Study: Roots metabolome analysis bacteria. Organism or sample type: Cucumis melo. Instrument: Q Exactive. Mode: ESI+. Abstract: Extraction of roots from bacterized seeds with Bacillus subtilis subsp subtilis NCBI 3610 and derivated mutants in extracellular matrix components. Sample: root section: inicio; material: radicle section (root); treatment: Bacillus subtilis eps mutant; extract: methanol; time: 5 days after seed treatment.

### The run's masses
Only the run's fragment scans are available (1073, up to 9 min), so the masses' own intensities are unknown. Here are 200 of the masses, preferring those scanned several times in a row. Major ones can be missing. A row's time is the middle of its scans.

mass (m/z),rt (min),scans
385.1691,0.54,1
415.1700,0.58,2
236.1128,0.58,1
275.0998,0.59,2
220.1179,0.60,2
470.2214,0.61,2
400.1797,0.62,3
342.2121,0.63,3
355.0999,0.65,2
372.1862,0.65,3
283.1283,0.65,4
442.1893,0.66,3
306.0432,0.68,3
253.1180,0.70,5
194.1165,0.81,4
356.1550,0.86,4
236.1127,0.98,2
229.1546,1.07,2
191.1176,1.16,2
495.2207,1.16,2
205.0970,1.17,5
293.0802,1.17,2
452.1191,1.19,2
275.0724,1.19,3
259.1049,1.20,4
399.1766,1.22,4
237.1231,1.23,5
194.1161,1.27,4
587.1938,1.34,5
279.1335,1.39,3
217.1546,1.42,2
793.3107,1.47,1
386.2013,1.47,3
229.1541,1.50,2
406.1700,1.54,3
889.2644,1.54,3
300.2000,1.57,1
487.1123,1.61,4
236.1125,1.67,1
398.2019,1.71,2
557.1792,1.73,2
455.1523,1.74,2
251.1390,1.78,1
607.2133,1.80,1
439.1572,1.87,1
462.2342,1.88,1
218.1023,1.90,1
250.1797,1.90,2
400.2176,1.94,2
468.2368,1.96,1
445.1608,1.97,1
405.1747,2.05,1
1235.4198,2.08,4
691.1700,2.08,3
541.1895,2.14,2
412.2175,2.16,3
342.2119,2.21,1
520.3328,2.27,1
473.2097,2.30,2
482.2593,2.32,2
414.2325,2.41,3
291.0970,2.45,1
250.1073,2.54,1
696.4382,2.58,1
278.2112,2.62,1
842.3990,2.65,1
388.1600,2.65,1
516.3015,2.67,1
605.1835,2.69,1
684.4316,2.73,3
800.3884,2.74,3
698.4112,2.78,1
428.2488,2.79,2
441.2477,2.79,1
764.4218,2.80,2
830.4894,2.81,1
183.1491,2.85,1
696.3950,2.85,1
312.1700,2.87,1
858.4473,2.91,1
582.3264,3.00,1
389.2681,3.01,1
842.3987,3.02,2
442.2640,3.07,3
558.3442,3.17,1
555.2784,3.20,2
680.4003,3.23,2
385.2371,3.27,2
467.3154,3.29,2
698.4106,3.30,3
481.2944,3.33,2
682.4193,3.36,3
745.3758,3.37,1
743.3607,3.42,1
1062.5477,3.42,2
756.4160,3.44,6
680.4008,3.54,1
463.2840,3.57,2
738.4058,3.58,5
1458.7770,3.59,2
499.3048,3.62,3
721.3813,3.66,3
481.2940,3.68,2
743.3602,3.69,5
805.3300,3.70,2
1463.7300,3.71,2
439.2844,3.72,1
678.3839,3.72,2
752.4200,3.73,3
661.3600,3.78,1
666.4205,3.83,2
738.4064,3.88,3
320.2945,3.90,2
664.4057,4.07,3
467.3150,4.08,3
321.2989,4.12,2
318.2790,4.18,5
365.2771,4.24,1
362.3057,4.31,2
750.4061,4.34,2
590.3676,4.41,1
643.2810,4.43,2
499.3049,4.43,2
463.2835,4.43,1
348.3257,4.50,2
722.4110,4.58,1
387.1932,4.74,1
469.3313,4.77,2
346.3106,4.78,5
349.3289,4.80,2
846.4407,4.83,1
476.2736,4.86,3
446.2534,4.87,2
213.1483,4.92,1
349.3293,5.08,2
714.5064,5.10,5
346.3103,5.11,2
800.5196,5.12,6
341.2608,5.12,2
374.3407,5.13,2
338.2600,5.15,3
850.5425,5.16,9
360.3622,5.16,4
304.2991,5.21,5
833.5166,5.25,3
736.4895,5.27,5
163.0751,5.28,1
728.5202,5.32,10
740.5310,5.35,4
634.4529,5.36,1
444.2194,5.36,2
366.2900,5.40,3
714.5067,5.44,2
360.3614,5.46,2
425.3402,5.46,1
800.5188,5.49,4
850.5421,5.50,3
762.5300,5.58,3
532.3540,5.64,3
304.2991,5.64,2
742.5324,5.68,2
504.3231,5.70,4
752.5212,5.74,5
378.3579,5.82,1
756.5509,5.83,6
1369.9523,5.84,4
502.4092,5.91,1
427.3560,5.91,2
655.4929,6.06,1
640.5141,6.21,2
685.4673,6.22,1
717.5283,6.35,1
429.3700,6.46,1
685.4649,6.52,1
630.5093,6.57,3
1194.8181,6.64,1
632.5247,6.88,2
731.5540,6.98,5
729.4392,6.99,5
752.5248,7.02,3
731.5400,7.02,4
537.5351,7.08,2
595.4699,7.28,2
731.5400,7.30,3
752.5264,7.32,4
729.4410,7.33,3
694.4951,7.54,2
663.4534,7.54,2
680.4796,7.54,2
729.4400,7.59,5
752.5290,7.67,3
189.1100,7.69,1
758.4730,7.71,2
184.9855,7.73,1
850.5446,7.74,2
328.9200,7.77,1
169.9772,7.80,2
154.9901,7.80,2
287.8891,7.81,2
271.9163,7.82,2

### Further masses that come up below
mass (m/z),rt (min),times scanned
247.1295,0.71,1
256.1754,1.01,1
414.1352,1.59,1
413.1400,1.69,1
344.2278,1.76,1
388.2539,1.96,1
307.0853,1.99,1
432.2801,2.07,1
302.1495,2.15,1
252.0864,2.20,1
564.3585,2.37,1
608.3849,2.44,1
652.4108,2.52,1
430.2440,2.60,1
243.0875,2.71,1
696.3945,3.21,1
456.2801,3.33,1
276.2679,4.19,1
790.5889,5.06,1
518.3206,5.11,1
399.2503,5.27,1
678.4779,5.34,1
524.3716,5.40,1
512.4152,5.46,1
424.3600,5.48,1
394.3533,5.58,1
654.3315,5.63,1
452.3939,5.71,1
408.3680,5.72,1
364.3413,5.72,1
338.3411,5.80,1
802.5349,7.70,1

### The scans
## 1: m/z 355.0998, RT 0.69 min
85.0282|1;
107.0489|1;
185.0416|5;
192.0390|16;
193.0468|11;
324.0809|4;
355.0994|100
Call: Tentatively Leonuriside A, COc1cc(O)cc(OC)c1OC1OC(CO)C(O)C(O)C1O or a related isomer (C14H20O9, [M+Na]+). Likely class: Organooxygen compounds.
Assigned peaks:
- m/z 85.0282 C4H5O2+
- m/z 107.0489 C7H7O+
- m/z 185.0416 C6H10NaO5+ (C8H10O4 lost)
- m/z 192.0390 C8H9NaO4+•
- m/z 193.0468 C8H10NaO4+ (C6H10O5 lost)
- m/z 324.0809 C13H17NaO8+•
- m/z 355.0994 precursor
Possible structures for C14H20O9 [M+Na]+ (probability):
- Leonuriside A, COc1cc(O)cc(OC)c1OC1OC(CO)C(O)C(O)C1O: 0.32
- Koaburaside, COc1cc(OC2OC(CO)C(O)C(O)C2O)cc(OC)c1O: 0.16
- not listed: 0.52

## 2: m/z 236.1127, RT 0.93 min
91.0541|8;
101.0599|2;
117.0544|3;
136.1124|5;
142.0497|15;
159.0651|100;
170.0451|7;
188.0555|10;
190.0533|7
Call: Best structure, with high confidence: triacetin, CC(=O)OCC(COC(C)=O)OC(C)=O (C9H14O6, [M+NH4]+). Likely class: Glycerolipids.
Assigned peaks:
- m/z 91.0541 C7H7+
- m/z 159.0651 C7H11O4+ (C2H7NO2 lost)
- m/z 170.0451 C7H8NO4+
- m/z 188.0555 C7H10NO5+
Possible structures for C9H14O6 [M+NH4]+ (probability):
- triacetin, CC(=O)OCC(COC(C)=O)OC(C)=O: 0.95
- not listed: 0.05

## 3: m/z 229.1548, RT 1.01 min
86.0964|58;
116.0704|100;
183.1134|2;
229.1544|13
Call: Tentatively H-Ile-Pro-OH, CCC(C)C(N)C(=O)N1CCCC1C(=O)O or a related isomer (C11H20N2O3, [M+H]+). Likely class: Carboxylic acids and derivatives.
Assigned peaks:
- m/z 86.0964 C5H12N+ (C6H9NO3 lost)
- m/z 116.0704 C5H10NO2+ (C6H11NO lost)
- m/z 229.1544 precursor
Possible structures for C11H20N2O3 [M+H]+ (probability):
- H-Ile-Pro-OH, CCC(C)C(N)C(=O)N1CCCC1C(=O)O: 0.43
- Leucylproline, CC(C)CC(N)C(=O)N1CCCC1C(=O)O: 0.24
- not listed: 0.33

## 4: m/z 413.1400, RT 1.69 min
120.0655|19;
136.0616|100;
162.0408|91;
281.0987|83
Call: [M+H]+ of C15H20N6O8, probably N6-Threonylcarbamoyladenosine, CC(O)C(NC(=O)Nc1ncnc2c1ncn2C1OC(CO)C(O)C1O)C(=O)O. Likely class: Purine nucleosides.
Assigned peaks:
- m/z 120.0655 C4H10NO3+ from *NC(C(=O)O)C(C)O
- m/z 136.0616 C5H6N5+ protonated adenine
- m/z 162.0408 C6H4N5O+
- m/z 281.0987 C10H13N6O4+ from *n1cnc2c(NC(=O)NC(C(=O)O)C(C)O)ncnc21
Possible structures for C15H20N6O8 [M+H]+ (probability):
- N6-Threonylcarbamoyladenosine, CC(O)C(NC(=O)Nc1ncnc2c1ncn2C1OC(CO)C(O)C1O)C(=O)O: 0.76
- not listed: 0.24

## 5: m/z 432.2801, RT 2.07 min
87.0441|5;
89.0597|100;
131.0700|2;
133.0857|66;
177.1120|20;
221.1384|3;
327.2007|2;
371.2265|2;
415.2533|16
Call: [M+NH4]+ of C18H38O10, probably Nonaethylene glycol, OCCOCCOCCOCCOCCOCCOCCOCCOCCO. Likely class: Organooxygen compounds.
Assigned peaks:
- m/z 87.0441 C4H7O2+
- m/z 89.0597 C4H9O2+ from *CCOCCO
- m/z 133.0857 C6H13O3+ from *CCOCCOCCO
- m/z 177.1120 C8H17O4+ from *CCOCCOCCOCCO
- m/z 415.2533 C18H39O10+ (NH3 lost)
Possible structures for C18H38O10 [M+NH4]+ (probability):
- Nonaethylene glycol, OCCOCCOCCOCCOCCOCCOCCOCCOCCO: 0.88
- not listed: 0.12

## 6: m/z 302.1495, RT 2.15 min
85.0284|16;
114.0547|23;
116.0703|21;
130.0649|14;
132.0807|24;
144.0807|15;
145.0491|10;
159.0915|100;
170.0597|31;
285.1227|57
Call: C16H19N3O3, [M+H]+: trp-pro or an isomer (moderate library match). c12ccccc1[nH]cc2CC(N)C(=O)N1CCCC1C(=O)O.
Assigned peaks:
- m/z 132.0807 C9H10N+ (C7H10N2O3 lost)
- m/z 144.0807 C10H10N+ (C6H10N2O3 lost)
- m/z 159.0915 C10H11N2+ (C6H9NO3 lost)
- m/z 170.0597 C11H8NO+ (C5H12N2O2 lost)
- m/z 285.1227 C16H17N2O3+ (NH3 lost)

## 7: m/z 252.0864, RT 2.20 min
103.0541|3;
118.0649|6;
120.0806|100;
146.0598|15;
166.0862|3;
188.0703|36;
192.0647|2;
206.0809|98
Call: [M+H]+ of C12H13NO5, probably n-carboxyacetyl-d-phenylalanine, O=C(O)CC(=O)NC(Cc1ccccc1)C(=O)O. Likely class: Carboxylic acids and derivatives.
Assigned peaks:
- m/z 118.0649 C8H8N+ (C4H6O5 lost)
- m/z 120.0806 C8H10N+ phenylalanine immonium
- m/z 146.0598 C9H8NO+ (C3H6O4 lost)
- m/z 188.0703 C11H10NO2+ (CH2O2 + H2O lost)
- m/z 206.0809 C11H12NO3+ (CH2O2 lost)
Possible structures for C12H13NO5 [M+H]+ (probability):
- n-carboxyacetyl-d-phenylalanine, O=C(O)CC(=O)NC(Cc1ccccc1)C(=O)O: 0.75
- not listed: 0.25

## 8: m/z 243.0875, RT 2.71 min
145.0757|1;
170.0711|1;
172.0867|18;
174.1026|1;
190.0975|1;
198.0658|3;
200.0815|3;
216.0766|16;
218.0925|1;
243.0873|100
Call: Putatively lumichrome (C12H10N4O2, [M+H]+): Cc1cc2nc3[nH]c(=O)[nH]c(=O)c3nc2cc1C. Compound class: Organoheterocyclic compounds > Pteridines and derivatives.
Assigned peaks:
- m/z 172.0867 C10H10N3+ (C2HNO2 lost)
- m/z 198.0658 C11H8N3O+ (CH3NO lost)
- m/z 200.0815 C11H10N3O+ (HNCO lost)
- m/z 216.0766 C11H10N3O2+ (HCN lost)
- m/z 243.0873 precursor

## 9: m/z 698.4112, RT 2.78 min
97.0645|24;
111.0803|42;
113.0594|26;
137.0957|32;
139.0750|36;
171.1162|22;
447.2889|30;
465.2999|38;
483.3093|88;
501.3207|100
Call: Tentatively CC(C)(O)C=CC(=O)C(C)(O)C1C(O)CC2(C)C3CC=C4C(CC(OC5OC(CO)C(O)C(O)C5O)C(O)C4(C)C)C3(C)C(=O)CC12C or a related isomer (C36H56O12, [M+NH4]+). Likely class: Steroids and steroid derivatives.
Assigned peaks:
- m/z 97.0645 C6H9O+
- m/z 111.0803 C7H11O+
- m/z 113.0594 C6H9O2+
- m/z 137.0957 C9H13O+
- m/z 139.0750 C8H11O2+
- m/z 171.1162 C13H15+
- m/z 501.3207 C30H45O6+ (C6H15NO6 lost)

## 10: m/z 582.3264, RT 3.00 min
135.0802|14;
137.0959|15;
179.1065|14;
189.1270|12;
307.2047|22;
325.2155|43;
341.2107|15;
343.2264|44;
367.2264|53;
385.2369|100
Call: Tentatively CC(=O)C1C(O)CC2(C)C3CC=C4C(CC(OC5OC(CO)C(O)C(O)C5O)C(=O)C4(C)C)C3(C)C(=O)CC12C or a related isomer (C30H44O10, [M+NH4]+).
Assigned peaks:
- m/z 135.0802 C9H11O+
- m/z 137.0959 C9H13O+
- m/z 179.1065 C11H15O2+
- m/z 189.1270 C13H17O+
- m/z 307.2047 C22H27O+
- m/z 325.2155 C22H29O2+
- m/z 341.2107 C22H29O3+
- m/z 343.2264 C22H31O3+
- m/z 385.2369 C24H33O4+ (C6H15NO6 lost)
Possible structures for C30H44O10 [M+NH4]+ (probability):
- CC(=O)C1C(O)CC2(C)C3CC=C4C(CC(OC5OC(CO)C(O)C(O)C5O)C(=O)C4(C)C)C3(C)C(=O)CC12C: 0.39
- not listed: 0.61

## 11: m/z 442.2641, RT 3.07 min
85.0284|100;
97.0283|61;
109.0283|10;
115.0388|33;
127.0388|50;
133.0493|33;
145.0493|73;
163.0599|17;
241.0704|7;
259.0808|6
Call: [M+NH4]+ of 2-octoxy-6-[[(2S,3R,4S,5R)-3,4,5-trihydroxyoxan-2-yl]oxymethyl]oxane-3,4,5-triol (C19H36O10); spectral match. CCCCCCCCOC1OC(COC2OCC(O)C(O)C2O)C(O)C(O)C1O Isomers are not excluded. Belongs to Lipids and lipid-like molecules > Fatty Acyls.
Assigned peaks:
- m/z 85.0284 C4H5O2+
- m/z 97.0283 C5H5O2+
- m/z 109.0283 C6H5O2+
- m/z 115.0388 C5H7O3+
- m/z 127.0388 C6H7O3+
- m/z 133.0493 C5H9O4+
- m/z 145.0493 C6H9O4+
- m/z 163.0599 C6H11O5+
- m/z 241.0704 C11H13O6+

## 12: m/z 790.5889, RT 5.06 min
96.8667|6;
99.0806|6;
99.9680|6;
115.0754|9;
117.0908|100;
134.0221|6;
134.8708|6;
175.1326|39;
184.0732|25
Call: [M+NH4]+ of C39H80O14, probably CC(O)COC(C)COC(C)COC(C)COC(C)COC(C)COC(C)COC(C)COC(C)COC(C)COC(C)COC(C)COC(C)CO. Likely class: Organooxygen compounds.
Assigned peaks:
- m/z 99.0806 C6H11O+
- m/z 115.0754 C6H11O2+
- m/z 117.0908 C6H13O2+
- m/z 175.1326 C9H19O3+
Possible structures for C39H80O14 [M+NH4]+ (probability):
- CC(O)COC(C)COC(C)COC(C)COC(C)COC(C)COC(C)COC(C)COC(C)COC(C)COC(C)COC(C)COC(C)CO: 0.72
- not listed: 0.28

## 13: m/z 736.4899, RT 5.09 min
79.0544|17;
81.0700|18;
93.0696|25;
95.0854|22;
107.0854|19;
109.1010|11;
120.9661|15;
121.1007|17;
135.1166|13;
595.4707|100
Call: Level 3: PE 36:6 | C41H70NO8P | [M+H]+. Sum composition; the individual chains are not resolved.
Assigned peaks:
- m/z 79.0544 C6H7+
- m/z 81.0700 C6H9+
- m/z 93.0696 C7H9+
- m/z 95.0854 C7H11+
- m/z 107.0854 C8H11+
- m/z 109.1010 C8H13+
- m/z 121.1007 C9H13+
- m/z 135.1166 C10H15+
- m/z 595.4707 C39H63O4+ (C2H8NO4P lost)

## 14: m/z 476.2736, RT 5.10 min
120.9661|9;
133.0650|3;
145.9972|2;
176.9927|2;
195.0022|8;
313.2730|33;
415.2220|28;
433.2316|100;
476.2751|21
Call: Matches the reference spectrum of LPE 16:0: C21H44NO7P, ion [M+Na]+. Compound class: lysophosphatidylethanolamine.
Assigned peaks:
- m/z 145.9972 C2H6NNaO3P+
- m/z 176.9927 C3H7NaO5P+
- m/z 195.0022 C3H9NaO6P+
- m/z 313.2730 C19H37O3+ (C2H7NNaO4P lost)
- m/z 415.2220 C19H37NaO6P+ (C2H7NO lost)
- m/z 433.2316 C19H39NaO7P+ (C2H5N lost)
- m/z 476.2751 precursor

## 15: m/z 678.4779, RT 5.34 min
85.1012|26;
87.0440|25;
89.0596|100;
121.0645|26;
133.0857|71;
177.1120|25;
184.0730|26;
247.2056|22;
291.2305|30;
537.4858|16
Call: Tentatively CCCCCCCCCc1ccc(OCCOCCOCCOCCOCCOCCOCCOCCOCCOCCO)cc1 or a related isomer (C35H64O11, [M+NH4]+).
Assigned peaks:
- m/z 85.1012 C6H13+
- m/z 87.0440 C4H7O2+
- m/z 89.0596 C4H9O2+
- m/z 121.0645 C8H9O+
- m/z 133.0857 C6H13O3+
- m/z 177.1120 C8H17O4+
- m/z 247.2056 C17H27O+
- m/z 291.2305 C19H31O2+
- m/z 537.4858 C34H65O4+ (CH3NO7 lost)
Possible structures for C35H64O11 [M+NH4]+ (probability):
- CCCCCCCCCc1ccc(OCCOCCOCCOCCOCCOCCOCCOCCOCCOCCO)cc1: 0.17
- CCCCCCC(C)(C)c1ccc(OCCOCCOCCOCCOCCOCCOCCOCCOCCOCCO)cc1: 0.14
- CC(C)CC(C)CC(C)c1ccc(OCCOCCOCCOCCOCCOCCOCCOCCOCCOCCO)cc1: 0.06
- not listed: 0.63

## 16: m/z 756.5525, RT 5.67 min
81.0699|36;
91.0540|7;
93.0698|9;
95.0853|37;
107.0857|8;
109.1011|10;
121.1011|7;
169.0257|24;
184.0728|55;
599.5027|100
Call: Level 3: PC 34:3 | C42H78NO8P | [M+H]+. Only the total of carbons and double bonds is known.
Assigned peaks:
- m/z 81.0699 C6H9+
- m/z 91.0540 C7H7+
- m/z 93.0698 C7H9+
- m/z 95.0853 C7H11+
- m/z 107.0857 C8H11+
- m/z 109.1011 C8H13+
- m/z 121.1011 C9H13+
- m/z 169.0257 C4H10O5P+
- m/z 184.0728 C5H15NO4P+
- m/z 599.5027 C39H67O4+

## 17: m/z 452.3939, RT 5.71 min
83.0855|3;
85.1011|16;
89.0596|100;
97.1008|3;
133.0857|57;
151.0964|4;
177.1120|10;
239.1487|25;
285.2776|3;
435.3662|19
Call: [M+NH4]+ of C24H50O6; probably CCCCCCCCCCCCCCOCCOCCOCCOCCOCCO or a near isomer. Likely class: Organooxygen compounds.
Assigned peaks:
- m/z 85.1011 C6H13+
- m/z 239.1487 C10H23O6+
- m/z 435.3662 C24H51O6+ (NH3 lost)

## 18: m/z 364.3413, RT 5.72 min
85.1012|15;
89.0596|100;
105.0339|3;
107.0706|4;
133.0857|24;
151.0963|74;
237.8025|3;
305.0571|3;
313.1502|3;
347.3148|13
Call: Tentatively 2-[2-(2-tetradecoxyethoxy)ethoxy]ethanol, CCCCCCCCCCCCCCOCCOCCOCCO or a related isomer (C20H42O4, [M+NH4]+). Likely class: Organooxygen compounds.
Assigned peaks:
- m/z 85.1012 C6H13+
- m/z 107.0706 C4H11O3+
- m/z 151.0963 C6H15O4+
- m/z 347.3148 C20H43O4+ (NH3 lost)

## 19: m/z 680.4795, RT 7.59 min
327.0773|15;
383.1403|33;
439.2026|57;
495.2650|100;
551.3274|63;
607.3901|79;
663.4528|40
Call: [M+NH4]+ of C42H63O4P, probably Tris(2,4-di-tert-butylphenyl)phosphate, CC(C)(C)c1ccc(OP(=O)(Oc2ccc(C(C)(C)C)cc2C(C)(C)C)Oc2ccc(C(C)(C)C)cc2C(C)(C)C)c(C(C)(C)C)c1. Likely class: Organic phosphoric acids and derivatives.
Assigned peaks:
- m/z 327.0773 C18H16O4P+
- m/z 383.1403 C22H24O4P+
- m/z 439.2026 C26H32O4P+
- m/z 495.2650 C30H40O4P+ (C12H27N lost)
- m/z 551.3274 C34H48O4P+ (C8H19N lost)
- m/z 607.3901 C38H56O4P+ (C4H11N lost)
- m/z 663.4528 C42H64O4P+ (NH3 lost)
Possible structures for C42H63O4P [M+NH4]+ (probability):
- Tris(2,4-di-tert-butylphenyl)phosphate, CC(C)(C)c1ccc(OP(=O)(Oc2ccc(C(C)(C)C)cc2C(C)(C)C)Oc2ccc(C(C)(C)C)cc2C(C)(C)C)c(C(C)(C)C)c1: 0.84
- not listed: 0.16

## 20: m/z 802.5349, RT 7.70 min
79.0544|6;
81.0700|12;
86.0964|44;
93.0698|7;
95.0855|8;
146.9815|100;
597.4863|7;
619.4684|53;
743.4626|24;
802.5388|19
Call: Lipid PC 36:5 (C44H78NO8P, [M+Na]+); chains and positions are not fixed.
Assigned peaks:
- m/z 79.0544 C6H7+
- m/z 81.0700 C6H9+
- m/z 86.0964 C5H12N+
- m/z 93.0698 C7H9+
- m/z 95.0855 C7H11+
- m/z 146.9815 C2H5NaO4P+
- m/z 743.4626 C41H69NaO8P+ (C3H9N lost)
- m/z 802.5388 precursor

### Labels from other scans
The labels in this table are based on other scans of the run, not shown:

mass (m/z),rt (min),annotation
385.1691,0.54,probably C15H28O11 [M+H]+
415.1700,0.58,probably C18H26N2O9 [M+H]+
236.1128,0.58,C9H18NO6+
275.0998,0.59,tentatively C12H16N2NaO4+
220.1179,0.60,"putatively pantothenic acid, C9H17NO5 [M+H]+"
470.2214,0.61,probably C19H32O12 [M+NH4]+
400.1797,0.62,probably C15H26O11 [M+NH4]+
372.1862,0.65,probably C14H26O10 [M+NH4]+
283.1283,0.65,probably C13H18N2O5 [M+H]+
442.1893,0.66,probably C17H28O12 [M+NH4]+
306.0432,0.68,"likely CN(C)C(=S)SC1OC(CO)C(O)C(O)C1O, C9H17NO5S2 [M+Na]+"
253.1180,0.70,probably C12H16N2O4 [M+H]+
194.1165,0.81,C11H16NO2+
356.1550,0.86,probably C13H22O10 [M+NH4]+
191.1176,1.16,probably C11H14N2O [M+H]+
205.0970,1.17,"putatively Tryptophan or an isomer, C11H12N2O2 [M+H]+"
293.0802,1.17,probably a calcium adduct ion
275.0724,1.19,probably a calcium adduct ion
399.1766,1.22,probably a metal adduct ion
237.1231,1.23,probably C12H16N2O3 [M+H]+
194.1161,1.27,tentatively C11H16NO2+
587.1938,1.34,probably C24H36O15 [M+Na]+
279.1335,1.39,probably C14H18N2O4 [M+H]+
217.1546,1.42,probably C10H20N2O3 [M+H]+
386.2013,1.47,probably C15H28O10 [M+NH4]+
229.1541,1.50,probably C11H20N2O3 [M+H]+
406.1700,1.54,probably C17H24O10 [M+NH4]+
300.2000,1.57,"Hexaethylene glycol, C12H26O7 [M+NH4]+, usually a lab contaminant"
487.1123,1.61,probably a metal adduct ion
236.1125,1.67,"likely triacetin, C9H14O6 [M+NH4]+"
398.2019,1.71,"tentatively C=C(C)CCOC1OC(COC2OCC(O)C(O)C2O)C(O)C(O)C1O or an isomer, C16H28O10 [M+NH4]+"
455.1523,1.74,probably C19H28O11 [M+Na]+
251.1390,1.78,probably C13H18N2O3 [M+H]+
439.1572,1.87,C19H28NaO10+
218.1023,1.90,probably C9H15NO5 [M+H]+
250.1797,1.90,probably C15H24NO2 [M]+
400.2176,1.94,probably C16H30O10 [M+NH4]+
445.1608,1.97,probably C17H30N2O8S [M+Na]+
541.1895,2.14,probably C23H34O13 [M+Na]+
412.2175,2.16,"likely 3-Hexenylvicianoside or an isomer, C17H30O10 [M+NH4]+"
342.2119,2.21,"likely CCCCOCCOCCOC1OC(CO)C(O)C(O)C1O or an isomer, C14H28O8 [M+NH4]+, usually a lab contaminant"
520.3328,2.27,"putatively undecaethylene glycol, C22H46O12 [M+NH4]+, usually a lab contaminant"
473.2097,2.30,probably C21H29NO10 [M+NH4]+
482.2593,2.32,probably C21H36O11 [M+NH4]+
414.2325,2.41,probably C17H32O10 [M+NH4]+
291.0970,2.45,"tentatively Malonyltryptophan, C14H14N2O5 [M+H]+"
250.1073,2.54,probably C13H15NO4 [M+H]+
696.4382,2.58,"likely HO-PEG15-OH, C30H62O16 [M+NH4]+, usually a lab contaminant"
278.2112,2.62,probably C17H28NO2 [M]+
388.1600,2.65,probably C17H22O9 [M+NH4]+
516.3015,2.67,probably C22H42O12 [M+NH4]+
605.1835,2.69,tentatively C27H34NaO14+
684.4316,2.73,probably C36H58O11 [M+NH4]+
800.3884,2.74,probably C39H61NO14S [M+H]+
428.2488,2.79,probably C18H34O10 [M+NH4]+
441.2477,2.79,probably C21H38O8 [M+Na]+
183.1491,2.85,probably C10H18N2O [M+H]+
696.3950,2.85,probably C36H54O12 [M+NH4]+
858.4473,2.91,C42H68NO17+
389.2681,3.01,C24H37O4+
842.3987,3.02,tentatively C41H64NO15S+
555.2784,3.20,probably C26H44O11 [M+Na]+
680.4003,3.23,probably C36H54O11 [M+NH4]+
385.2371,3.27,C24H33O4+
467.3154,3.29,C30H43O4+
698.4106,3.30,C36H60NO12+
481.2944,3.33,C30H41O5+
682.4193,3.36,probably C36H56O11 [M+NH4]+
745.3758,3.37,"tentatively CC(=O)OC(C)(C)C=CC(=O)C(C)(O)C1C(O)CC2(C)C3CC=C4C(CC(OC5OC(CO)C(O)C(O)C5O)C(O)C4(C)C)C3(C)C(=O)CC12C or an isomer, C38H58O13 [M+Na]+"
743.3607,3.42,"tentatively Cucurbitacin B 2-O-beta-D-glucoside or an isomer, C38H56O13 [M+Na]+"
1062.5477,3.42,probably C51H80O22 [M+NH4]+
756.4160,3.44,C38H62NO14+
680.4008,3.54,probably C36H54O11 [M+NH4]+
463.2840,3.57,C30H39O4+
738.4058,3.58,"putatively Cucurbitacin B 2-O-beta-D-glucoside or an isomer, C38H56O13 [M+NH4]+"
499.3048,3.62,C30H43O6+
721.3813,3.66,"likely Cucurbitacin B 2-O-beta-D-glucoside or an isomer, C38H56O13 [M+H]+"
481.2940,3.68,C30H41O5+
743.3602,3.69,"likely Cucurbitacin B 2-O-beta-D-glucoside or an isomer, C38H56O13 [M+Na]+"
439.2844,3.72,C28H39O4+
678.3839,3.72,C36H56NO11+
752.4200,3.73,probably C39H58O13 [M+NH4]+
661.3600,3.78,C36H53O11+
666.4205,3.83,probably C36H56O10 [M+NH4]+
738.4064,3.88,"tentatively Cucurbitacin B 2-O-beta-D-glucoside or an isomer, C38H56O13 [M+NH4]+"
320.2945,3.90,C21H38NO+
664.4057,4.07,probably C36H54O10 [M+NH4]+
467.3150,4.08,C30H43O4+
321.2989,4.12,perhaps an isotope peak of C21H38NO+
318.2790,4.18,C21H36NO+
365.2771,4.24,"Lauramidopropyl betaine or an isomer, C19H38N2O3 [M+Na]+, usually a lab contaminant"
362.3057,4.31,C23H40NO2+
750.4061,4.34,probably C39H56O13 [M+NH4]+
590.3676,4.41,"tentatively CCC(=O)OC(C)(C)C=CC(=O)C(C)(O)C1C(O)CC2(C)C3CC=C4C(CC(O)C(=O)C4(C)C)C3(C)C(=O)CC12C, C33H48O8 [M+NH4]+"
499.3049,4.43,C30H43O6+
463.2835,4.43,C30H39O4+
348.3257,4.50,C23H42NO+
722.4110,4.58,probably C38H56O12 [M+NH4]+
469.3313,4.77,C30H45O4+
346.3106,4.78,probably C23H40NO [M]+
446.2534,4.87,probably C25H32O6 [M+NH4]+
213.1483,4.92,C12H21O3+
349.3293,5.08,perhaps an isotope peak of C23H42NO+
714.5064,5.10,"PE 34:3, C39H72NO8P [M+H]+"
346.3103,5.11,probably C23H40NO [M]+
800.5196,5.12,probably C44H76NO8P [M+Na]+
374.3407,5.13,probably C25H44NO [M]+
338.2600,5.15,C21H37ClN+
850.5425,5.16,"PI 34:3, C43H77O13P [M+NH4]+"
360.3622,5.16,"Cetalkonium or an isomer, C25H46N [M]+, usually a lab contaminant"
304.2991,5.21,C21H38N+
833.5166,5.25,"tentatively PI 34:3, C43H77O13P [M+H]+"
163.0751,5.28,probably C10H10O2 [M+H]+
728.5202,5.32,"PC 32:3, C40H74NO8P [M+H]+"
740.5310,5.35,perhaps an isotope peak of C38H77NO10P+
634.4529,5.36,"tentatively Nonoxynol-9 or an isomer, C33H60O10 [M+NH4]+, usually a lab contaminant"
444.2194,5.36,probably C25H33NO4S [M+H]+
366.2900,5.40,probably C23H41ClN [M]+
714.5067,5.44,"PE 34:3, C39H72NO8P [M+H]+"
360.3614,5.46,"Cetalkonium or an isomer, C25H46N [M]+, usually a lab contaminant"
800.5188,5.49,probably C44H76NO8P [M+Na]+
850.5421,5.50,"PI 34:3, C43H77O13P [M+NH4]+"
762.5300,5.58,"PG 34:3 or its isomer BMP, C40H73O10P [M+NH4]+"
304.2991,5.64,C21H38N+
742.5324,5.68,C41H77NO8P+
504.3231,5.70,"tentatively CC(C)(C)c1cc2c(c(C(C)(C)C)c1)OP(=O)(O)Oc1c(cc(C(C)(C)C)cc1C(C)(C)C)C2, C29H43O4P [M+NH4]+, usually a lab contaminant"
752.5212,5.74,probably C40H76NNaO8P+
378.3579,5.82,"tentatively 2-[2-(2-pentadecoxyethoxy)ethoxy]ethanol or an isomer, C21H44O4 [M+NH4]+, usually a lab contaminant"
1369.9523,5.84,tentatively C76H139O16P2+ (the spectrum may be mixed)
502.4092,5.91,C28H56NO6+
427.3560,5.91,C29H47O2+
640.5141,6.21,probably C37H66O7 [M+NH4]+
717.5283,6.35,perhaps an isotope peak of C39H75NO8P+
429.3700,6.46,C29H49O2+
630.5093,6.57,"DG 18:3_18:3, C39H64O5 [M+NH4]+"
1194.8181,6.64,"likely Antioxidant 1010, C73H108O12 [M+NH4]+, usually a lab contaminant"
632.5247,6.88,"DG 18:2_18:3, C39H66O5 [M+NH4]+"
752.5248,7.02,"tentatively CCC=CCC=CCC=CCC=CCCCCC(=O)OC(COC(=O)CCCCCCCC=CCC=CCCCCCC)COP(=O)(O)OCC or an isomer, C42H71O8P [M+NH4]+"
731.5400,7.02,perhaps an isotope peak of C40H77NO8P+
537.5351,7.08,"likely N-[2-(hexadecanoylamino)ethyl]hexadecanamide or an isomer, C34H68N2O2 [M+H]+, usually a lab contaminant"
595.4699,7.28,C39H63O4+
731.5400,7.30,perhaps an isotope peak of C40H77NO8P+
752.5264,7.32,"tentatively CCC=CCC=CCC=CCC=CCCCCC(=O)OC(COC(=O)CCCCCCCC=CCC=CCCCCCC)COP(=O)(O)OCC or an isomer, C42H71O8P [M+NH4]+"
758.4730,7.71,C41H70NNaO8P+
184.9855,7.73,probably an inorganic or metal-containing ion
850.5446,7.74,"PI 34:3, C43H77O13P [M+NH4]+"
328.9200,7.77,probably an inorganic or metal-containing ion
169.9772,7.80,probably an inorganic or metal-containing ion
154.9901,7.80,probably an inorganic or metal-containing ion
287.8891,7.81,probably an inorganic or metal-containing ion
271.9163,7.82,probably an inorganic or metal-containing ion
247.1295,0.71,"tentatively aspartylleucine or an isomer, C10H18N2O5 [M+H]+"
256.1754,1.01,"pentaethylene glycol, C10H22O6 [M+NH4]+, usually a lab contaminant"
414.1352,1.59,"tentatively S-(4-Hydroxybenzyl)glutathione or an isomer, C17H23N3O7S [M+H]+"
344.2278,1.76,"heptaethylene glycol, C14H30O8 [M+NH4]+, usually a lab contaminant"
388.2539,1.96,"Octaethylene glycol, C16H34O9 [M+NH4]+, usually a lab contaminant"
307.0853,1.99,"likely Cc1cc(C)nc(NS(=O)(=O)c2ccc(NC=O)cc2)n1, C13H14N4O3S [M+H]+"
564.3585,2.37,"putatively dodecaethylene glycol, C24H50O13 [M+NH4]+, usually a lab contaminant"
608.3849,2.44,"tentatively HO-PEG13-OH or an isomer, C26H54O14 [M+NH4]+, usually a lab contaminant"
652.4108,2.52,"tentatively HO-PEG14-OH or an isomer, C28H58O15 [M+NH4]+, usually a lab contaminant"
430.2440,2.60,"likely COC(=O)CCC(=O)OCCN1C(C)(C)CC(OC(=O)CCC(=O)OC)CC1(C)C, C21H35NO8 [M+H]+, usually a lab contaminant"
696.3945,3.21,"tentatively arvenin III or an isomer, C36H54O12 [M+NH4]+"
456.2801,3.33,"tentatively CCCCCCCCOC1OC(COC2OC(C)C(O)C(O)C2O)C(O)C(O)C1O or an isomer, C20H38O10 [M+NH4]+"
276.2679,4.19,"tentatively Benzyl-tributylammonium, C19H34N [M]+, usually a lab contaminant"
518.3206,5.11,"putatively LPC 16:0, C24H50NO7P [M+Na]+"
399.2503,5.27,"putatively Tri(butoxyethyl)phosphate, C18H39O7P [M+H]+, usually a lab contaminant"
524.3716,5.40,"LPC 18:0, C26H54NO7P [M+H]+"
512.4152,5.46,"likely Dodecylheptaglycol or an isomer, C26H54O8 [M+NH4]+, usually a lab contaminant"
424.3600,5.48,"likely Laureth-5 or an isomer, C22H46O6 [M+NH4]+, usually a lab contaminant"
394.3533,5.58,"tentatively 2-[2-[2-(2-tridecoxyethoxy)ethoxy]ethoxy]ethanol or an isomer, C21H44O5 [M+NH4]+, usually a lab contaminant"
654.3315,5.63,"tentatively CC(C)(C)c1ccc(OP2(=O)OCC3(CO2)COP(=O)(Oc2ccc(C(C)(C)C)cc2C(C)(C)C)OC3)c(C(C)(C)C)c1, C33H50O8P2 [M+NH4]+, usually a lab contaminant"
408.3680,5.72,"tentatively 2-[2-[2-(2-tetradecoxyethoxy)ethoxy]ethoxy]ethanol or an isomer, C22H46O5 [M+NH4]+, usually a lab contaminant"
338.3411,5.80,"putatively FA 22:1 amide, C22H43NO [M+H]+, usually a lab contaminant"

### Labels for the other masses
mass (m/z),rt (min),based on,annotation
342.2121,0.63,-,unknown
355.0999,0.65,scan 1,"tentatively Leonuriside A or an isomer, C14H20O9 [M+Na]+"
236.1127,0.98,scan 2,"triacetin, C9H14O6 [M+NH4]+"
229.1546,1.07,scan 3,"tentatively H-Ile-Pro-OH or an isomer, C11H20N2O3 [M+H]+"
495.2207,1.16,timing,probably [2M+Na]+ of the molecule that gives 237.1231 (C12H16N2O3)
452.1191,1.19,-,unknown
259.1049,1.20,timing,probably [M+Na]+ of the molecule that gives 237.1231 (C12H16N2O3)
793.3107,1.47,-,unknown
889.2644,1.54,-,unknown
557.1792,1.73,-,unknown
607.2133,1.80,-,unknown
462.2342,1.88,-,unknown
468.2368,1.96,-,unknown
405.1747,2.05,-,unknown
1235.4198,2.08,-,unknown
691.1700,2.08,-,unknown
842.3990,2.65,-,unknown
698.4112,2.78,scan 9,"tentatively CC(C)(O)C=CC(=O)C(C)(O)C1C(O)CC2(C)C3CC=C4C(CC(OC5OC(CO)C(O)C(O)C5O)C(O)C4(C)C)C3(C)C(=O)CC12C or an isomer, C36H56O12 [M+NH4]+"
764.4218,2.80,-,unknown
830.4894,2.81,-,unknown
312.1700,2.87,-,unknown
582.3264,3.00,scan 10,"tentatively CC(=O)C1C(O)CC2(C)C3CC=C4C(CC(OC5OC(CO)C(O)C(O)C5O)C(=O)C4(C)C)C3(C)C(=O)CC12C or an isomer, C30H44O10 [M+NH4]+"
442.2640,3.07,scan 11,"putatively 2-octoxy-6-[[(2S,3R,4S,5R)-3,4,5-trihydroxyoxan-2-yl]oxymethyl]oxane-3,4,5-triol or an isomer, C19H36O10 [M+NH4]+"
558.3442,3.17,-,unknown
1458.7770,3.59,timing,probably [2M+NH4]+ of the molecule that gives 721.3813 (likely Cucurbitacin B 2-O-beta-D-glucoside or an isomer)
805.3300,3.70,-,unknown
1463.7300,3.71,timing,probably [2M+Na]+ of the molecule that gives 743.3602 (likely Cucurbitacin B 2-O-beta-D-glucoside or an isomer)
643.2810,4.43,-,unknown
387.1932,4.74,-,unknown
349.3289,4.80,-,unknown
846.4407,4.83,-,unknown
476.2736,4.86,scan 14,"putatively LPE 16:0, C21H44NO7P [M+Na]+"
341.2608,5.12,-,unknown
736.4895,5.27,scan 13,"PE 36:6, C41H70NO8P [M+H]+"
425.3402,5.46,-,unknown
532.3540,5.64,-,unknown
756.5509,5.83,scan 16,"PC 34:3, C42H78NO8P [M+H]+"
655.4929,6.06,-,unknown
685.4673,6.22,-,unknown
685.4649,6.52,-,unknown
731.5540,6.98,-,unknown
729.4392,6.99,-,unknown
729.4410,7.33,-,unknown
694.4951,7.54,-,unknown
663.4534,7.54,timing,"probably [M+H]+ of the molecule that gives 680.4796 (likely Tris(2,4-di-tert-butylphenyl)phosphate), usually a lab contaminant"
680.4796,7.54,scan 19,"likely Tris(2,4-di-tert-butylphenyl)phosphate, C42H63O4P [M+NH4]+, usually a lab contaminant"
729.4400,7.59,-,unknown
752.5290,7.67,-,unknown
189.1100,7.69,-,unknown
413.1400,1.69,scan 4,"likely N6-Threonylcarbamoyladenosine, C15H20N6O8 [M+H]+"
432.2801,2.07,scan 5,"likely Nonaethylene glycol, C18H38O10 [M+NH4]+, usually a lab contaminant"
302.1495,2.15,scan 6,"tentatively trp-pro or an isomer, C16H19N3O3 [M+H]+"
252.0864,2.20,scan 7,"likely n-carboxyacetyl-d-phenylalanine, C12H13NO5 [M+H]+"
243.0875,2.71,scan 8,"putatively lumichrome, C12H10N4O2 [M+H]+"
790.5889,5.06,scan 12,"likely CC(O)COC(C)COC(C)COC(C)COC(C)COC(C)COC(C)COC(C)COC(C)COC(C)COC(C)COC(C)COC(C)CO, C39H80O14 [M+NH4]+, usually a lab contaminant"
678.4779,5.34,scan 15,"tentatively CCCCCCCCCc1ccc(OCCOCCOCCOCCOCCOCCOCCOCCOCCOCCO)cc1 or an isomer, C35H64O11 [M+NH4]+, usually a lab contaminant"
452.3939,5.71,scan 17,"likely CCCCCCCCCCCCCCOCCOCCOCCOCCOCCO or an isomer, C24H50O6 [M+NH4]+, usually a lab contaminant"
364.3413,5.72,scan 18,"tentatively 2-[2-(2-tetradecoxyethoxy)ethoxy]ethanol or an isomer, C20H42O4 [M+NH4]+, usually a lab contaminant"
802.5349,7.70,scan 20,"PC 36:5, C44H78NO8P [M+Na]+"

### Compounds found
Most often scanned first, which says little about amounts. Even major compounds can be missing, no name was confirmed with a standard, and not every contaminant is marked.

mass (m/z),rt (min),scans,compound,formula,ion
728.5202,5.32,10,PC 32:3,C40H74NO8P,[M+H]+
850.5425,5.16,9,PI 34:3,C43H77O13P,[M+NH4]+
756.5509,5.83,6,PC 34:3,C42H78NO8P,[M+H]+
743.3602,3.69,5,likely Cucurbitacin B 2-O-beta-D-glucoside or an isomer,C38H56O13,[M+Na]+
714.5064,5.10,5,PE 34:3,C39H72NO8P,[M+H]+
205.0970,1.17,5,putatively Tryptophan or an isomer,C11H12N2O2,[M+H]+
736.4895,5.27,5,PE 36:6,C41H70NO8P,[M+H]+
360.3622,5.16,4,"Cetalkonium or an isomer, usually a lab contaminant",C25H46N,[M]+
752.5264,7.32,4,tentatively CCC=CCC=CCC=CCC=CCCCCC(=O)OC(COC(=O)CCCCCCCC=CCC=CCCCCCC)COP(=O)(O)OCC or an isomer,C42H71O8P,[M+NH4]+
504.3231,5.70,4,"tentatively CC(C)(C)c1cc2c(c(C(C)(C)C)c1)OP(=O)(O)Oc1c(cc(C(C)(C)C)cc1C(C)(C)C)C2, usually a lab contaminant",C29H43O4P,[M+NH4]+
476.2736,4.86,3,putatively LPE 16:0,C21H44NO7P,[M+Na]+
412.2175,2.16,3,likely 3-Hexenylvicianoside or an isomer,C17H30O10,[M+NH4]+
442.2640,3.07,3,"putatively 2-octoxy-6-[[(2S,3R,4S,5R)-3,4,5-trihydroxyoxan-2-yl]oxymethyl]oxane-3,4,5-triol or an isomer",C19H36O10,[M+NH4]+
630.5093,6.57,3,DG 18:3_18:3,C39H64O5,[M+NH4]+
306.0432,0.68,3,likely CN(C)C(=S)SC1OC(CO)C(O)C(O)C1O,C9H17NO5S2,[M+Na]+
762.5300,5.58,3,PG 34:3 or its isomer BMP,C40H73O10P,[M+NH4]+
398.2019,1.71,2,tentatively C=C(C)CCOC1OC(COC2OCC(O)C(O)C2O)C(O)C(O)C1O or an isomer,C16H28O10,[M+NH4]+
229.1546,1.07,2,tentatively H-Ile-Pro-OH or an isomer,C11H20N2O3,[M+H]+
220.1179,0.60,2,putatively pantothenic acid,C9H17NO5,[M+H]+
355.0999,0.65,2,tentatively Leonuriside A or an isomer,C14H20O9,[M+Na]+
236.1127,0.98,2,triacetin,C9H14O6,[M+NH4]+
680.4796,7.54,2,"likely Tris(2,4-di-tert-butylphenyl)phosphate, usually a lab contaminant",C42H63O4P,[M+NH4]+
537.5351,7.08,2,"likely N-[2-(hexadecanoylamino)ethyl]hexadecanamide or an isomer, usually a lab contaminant",C34H68N2O2,[M+H]+
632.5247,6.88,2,DG 18:2_18:3,C39H66O5,[M+NH4]+
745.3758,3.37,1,tentatively CC(=O)OC(C)(C)C=CC(=O)C(C)(O)C1C(O)CC2(C)C3CC=C4C(CC(OC5OC(CO)C(O)C(O)C5O)C(O)C4(C)C)C3(C)C(=O)CC12C or an isomer,C38H58O13,[M+Na]+
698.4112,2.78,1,tentatively CC(C)(O)C=CC(=O)C(C)(O)C1C(O)CC2(C)C3CC=C4C(CC(OC5OC(CO)C(O)C(O)C5O)C(O)C4(C)C)C3(C)C(=O)CC12C or an isomer,C36H56O12,[M+NH4]+
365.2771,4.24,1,"Lauramidopropyl betaine or an isomer, usually a lab contaminant",C19H38N2O3,[M+Na]+
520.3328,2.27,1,"putatively undecaethylene glycol, usually a lab contaminant",C22H46O12,[M+NH4]+
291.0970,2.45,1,tentatively Malonyltryptophan,C14H14N2O5,[M+H]+
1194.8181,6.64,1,"likely Antioxidant 1010, usually a lab contaminant",C73H108O12,[M+NH4]+
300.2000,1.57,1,"Hexaethylene glycol, usually a lab contaminant",C12H26O7,[M+NH4]+
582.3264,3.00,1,tentatively CC(=O)C1C(O)CC2(C)C3CC=C4C(CC(OC5OC(CO)C(O)C(O)C5O)C(=O)C4(C)C)C3(C)C(=O)CC12C or an isomer,C30H44O10,[M+NH4]+
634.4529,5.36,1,"tentatively Nonoxynol-9 or an isomer, usually a lab contaminant",C33H60O10,[M+NH4]+
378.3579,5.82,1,"tentatively 2-[2-(2-pentadecoxyethoxy)ethoxy]ethanol or an isomer, usually a lab contaminant",C21H44O4,[M+NH4]+
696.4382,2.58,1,"likely HO-PEG15-OH, usually a lab contaminant",C30H62O16,[M+NH4]+
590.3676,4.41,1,tentatively CCC(=O)OC(C)(C)C=CC(=O)C(C)(O)C1C(O)CC2(C)C3CC=C4C(CC(O)C(=O)C4(C)C)C3(C)C(=O)CC12C,C33H48O8,[M+NH4]+
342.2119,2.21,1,"likely CCCCOCCOCCOC1OC(CO)C(O)C(O)C1O or an isomer, usually a lab contaminant",C14H28O8,[M+NH4]+
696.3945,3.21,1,tentatively arvenin III or an isomer,C36H54O12,[M+NH4]+
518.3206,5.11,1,putatively LPC 16:0,C24H50NO7P,[M+Na]+
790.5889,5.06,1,"likely CC(O)COC(C)COC(C)COC(C)COC(C)COC(C)COC(C)COC(C)COC(C)COC(C)COC(C)COC(C)COC(C)CO, usually a lab contaminant",C39H80O14,[M+NH4]+
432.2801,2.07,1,"likely Nonaethylene glycol, usually a lab contaminant",C18H38O10,[M+NH4]+
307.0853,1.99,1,likely Cc1cc(C)nc(NS(=O)(=O)c2ccc(NC=O)cc2)n1,C13H14N4O3S,[M+H]+
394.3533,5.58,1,"tentatively 2-[2-[2-(2-tridecoxyethoxy)ethoxy]ethoxy]ethanol or an isomer, usually a lab contaminant",C21H44O5,[M+NH4]+
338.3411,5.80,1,"putatively FA 22:1 amide, usually a lab contaminant",C22H43NO,[M+H]+
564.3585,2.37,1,"putatively dodecaethylene glycol, usually a lab contaminant",C24H50O13,[M+NH4]+
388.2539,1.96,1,"Octaethylene glycol, usually a lab contaminant",C16H34O9,[M+NH4]+
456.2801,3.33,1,tentatively CCCCCCCCOC1OC(COC2OC(C)C(O)C(O)C2O)C(O)C(O)C1O or an isomer,C20H38O10,[M+NH4]+
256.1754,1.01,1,"pentaethylene glycol, usually a lab contaminant",C10H22O6,[M+NH4]+
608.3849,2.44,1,"tentatively HO-PEG13-OH or an isomer, usually a lab contaminant",C26H54O14,[M+NH4]+
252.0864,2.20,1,likely n-carboxyacetyl-d-phenylalanine,C12H13NO5,[M+H]+
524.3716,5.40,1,LPC 18:0,C26H54NO7P,[M+H]+
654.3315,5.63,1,"tentatively CC(C)(C)c1ccc(OP2(=O)OCC3(CO2)COP(=O)(Oc2ccc(C(C)(C)C)cc2C(C)(C)C)OC3)c(C(C)(C)C)c1, usually a lab contaminant",C33H50O8P2,[M+NH4]+
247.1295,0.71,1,tentatively aspartylleucine or an isomer,C10H18N2O5,[M+H]+
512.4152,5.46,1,"likely Dodecylheptaglycol or an isomer, usually a lab contaminant",C26H54O8,[M+NH4]+
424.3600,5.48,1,"likely Laureth-5 or an isomer, usually a lab contaminant",C22H46O6,[M+NH4]+
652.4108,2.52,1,"tentatively HO-PEG14-OH or an isomer, usually a lab contaminant",C28H58O15,[M+NH4]+
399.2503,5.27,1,"putatively Tri(butoxyethyl)phosphate, usually a lab contaminant",C18H39O7P,[M+H]+
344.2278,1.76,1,"heptaethylene glycol, usually a lab contaminant",C14H30O8,[M+NH4]+
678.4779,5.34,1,"tentatively CCCCCCCCCc1ccc(OCCOCCOCCOCCOCCOCCOCCOCCOCCOCCO)cc1 or an isomer, usually a lab contaminant",C35H64O11,[M+NH4]+
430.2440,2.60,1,"likely COC(=O)CCC(=O)OCCN1C(C)(C)CC(OC(=O)CCC(=O)OC)CC1(C)C, usually a lab contaminant",C21H35NO8,[M+H]+
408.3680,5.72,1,"tentatively 2-[2-[2-(2-tetradecoxyethoxy)ethoxy]ethoxy]ethanol or an isomer, usually a lab contaminant",C22H46O5,[M+NH4]+
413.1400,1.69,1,likely N6-Threonylcarbamoyladenosine,C15H20N6O8,[M+H]+
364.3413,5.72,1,"tentatively 2-[2-(2-tetradecoxyethoxy)ethoxy]ethanol or an isomer, usually a lab contaminant",C20H42O4,[M+NH4]+
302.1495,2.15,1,tentatively trp-pro or an isomer,C16H19N3O3,[M+H]+
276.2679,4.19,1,"tentatively Benzyl-tributylammonium, usually a lab contaminant",C19H34N,[M]+
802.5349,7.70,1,PC 36:5,C44H78NO8P,[M+Na]+
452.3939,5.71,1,"likely CCCCCCCCCCCCCCOCCOCCOCCOCCOCCO or an isomer, usually a lab contaminant",C24H50O6,[M+NH4]+
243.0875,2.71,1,putatively lumichrome,C12H10N4O2,[M+H]+
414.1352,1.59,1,tentatively S-(4-Hydroxybenzyl)glutathione or an isomer,C17H23N3O7S,[M+H]+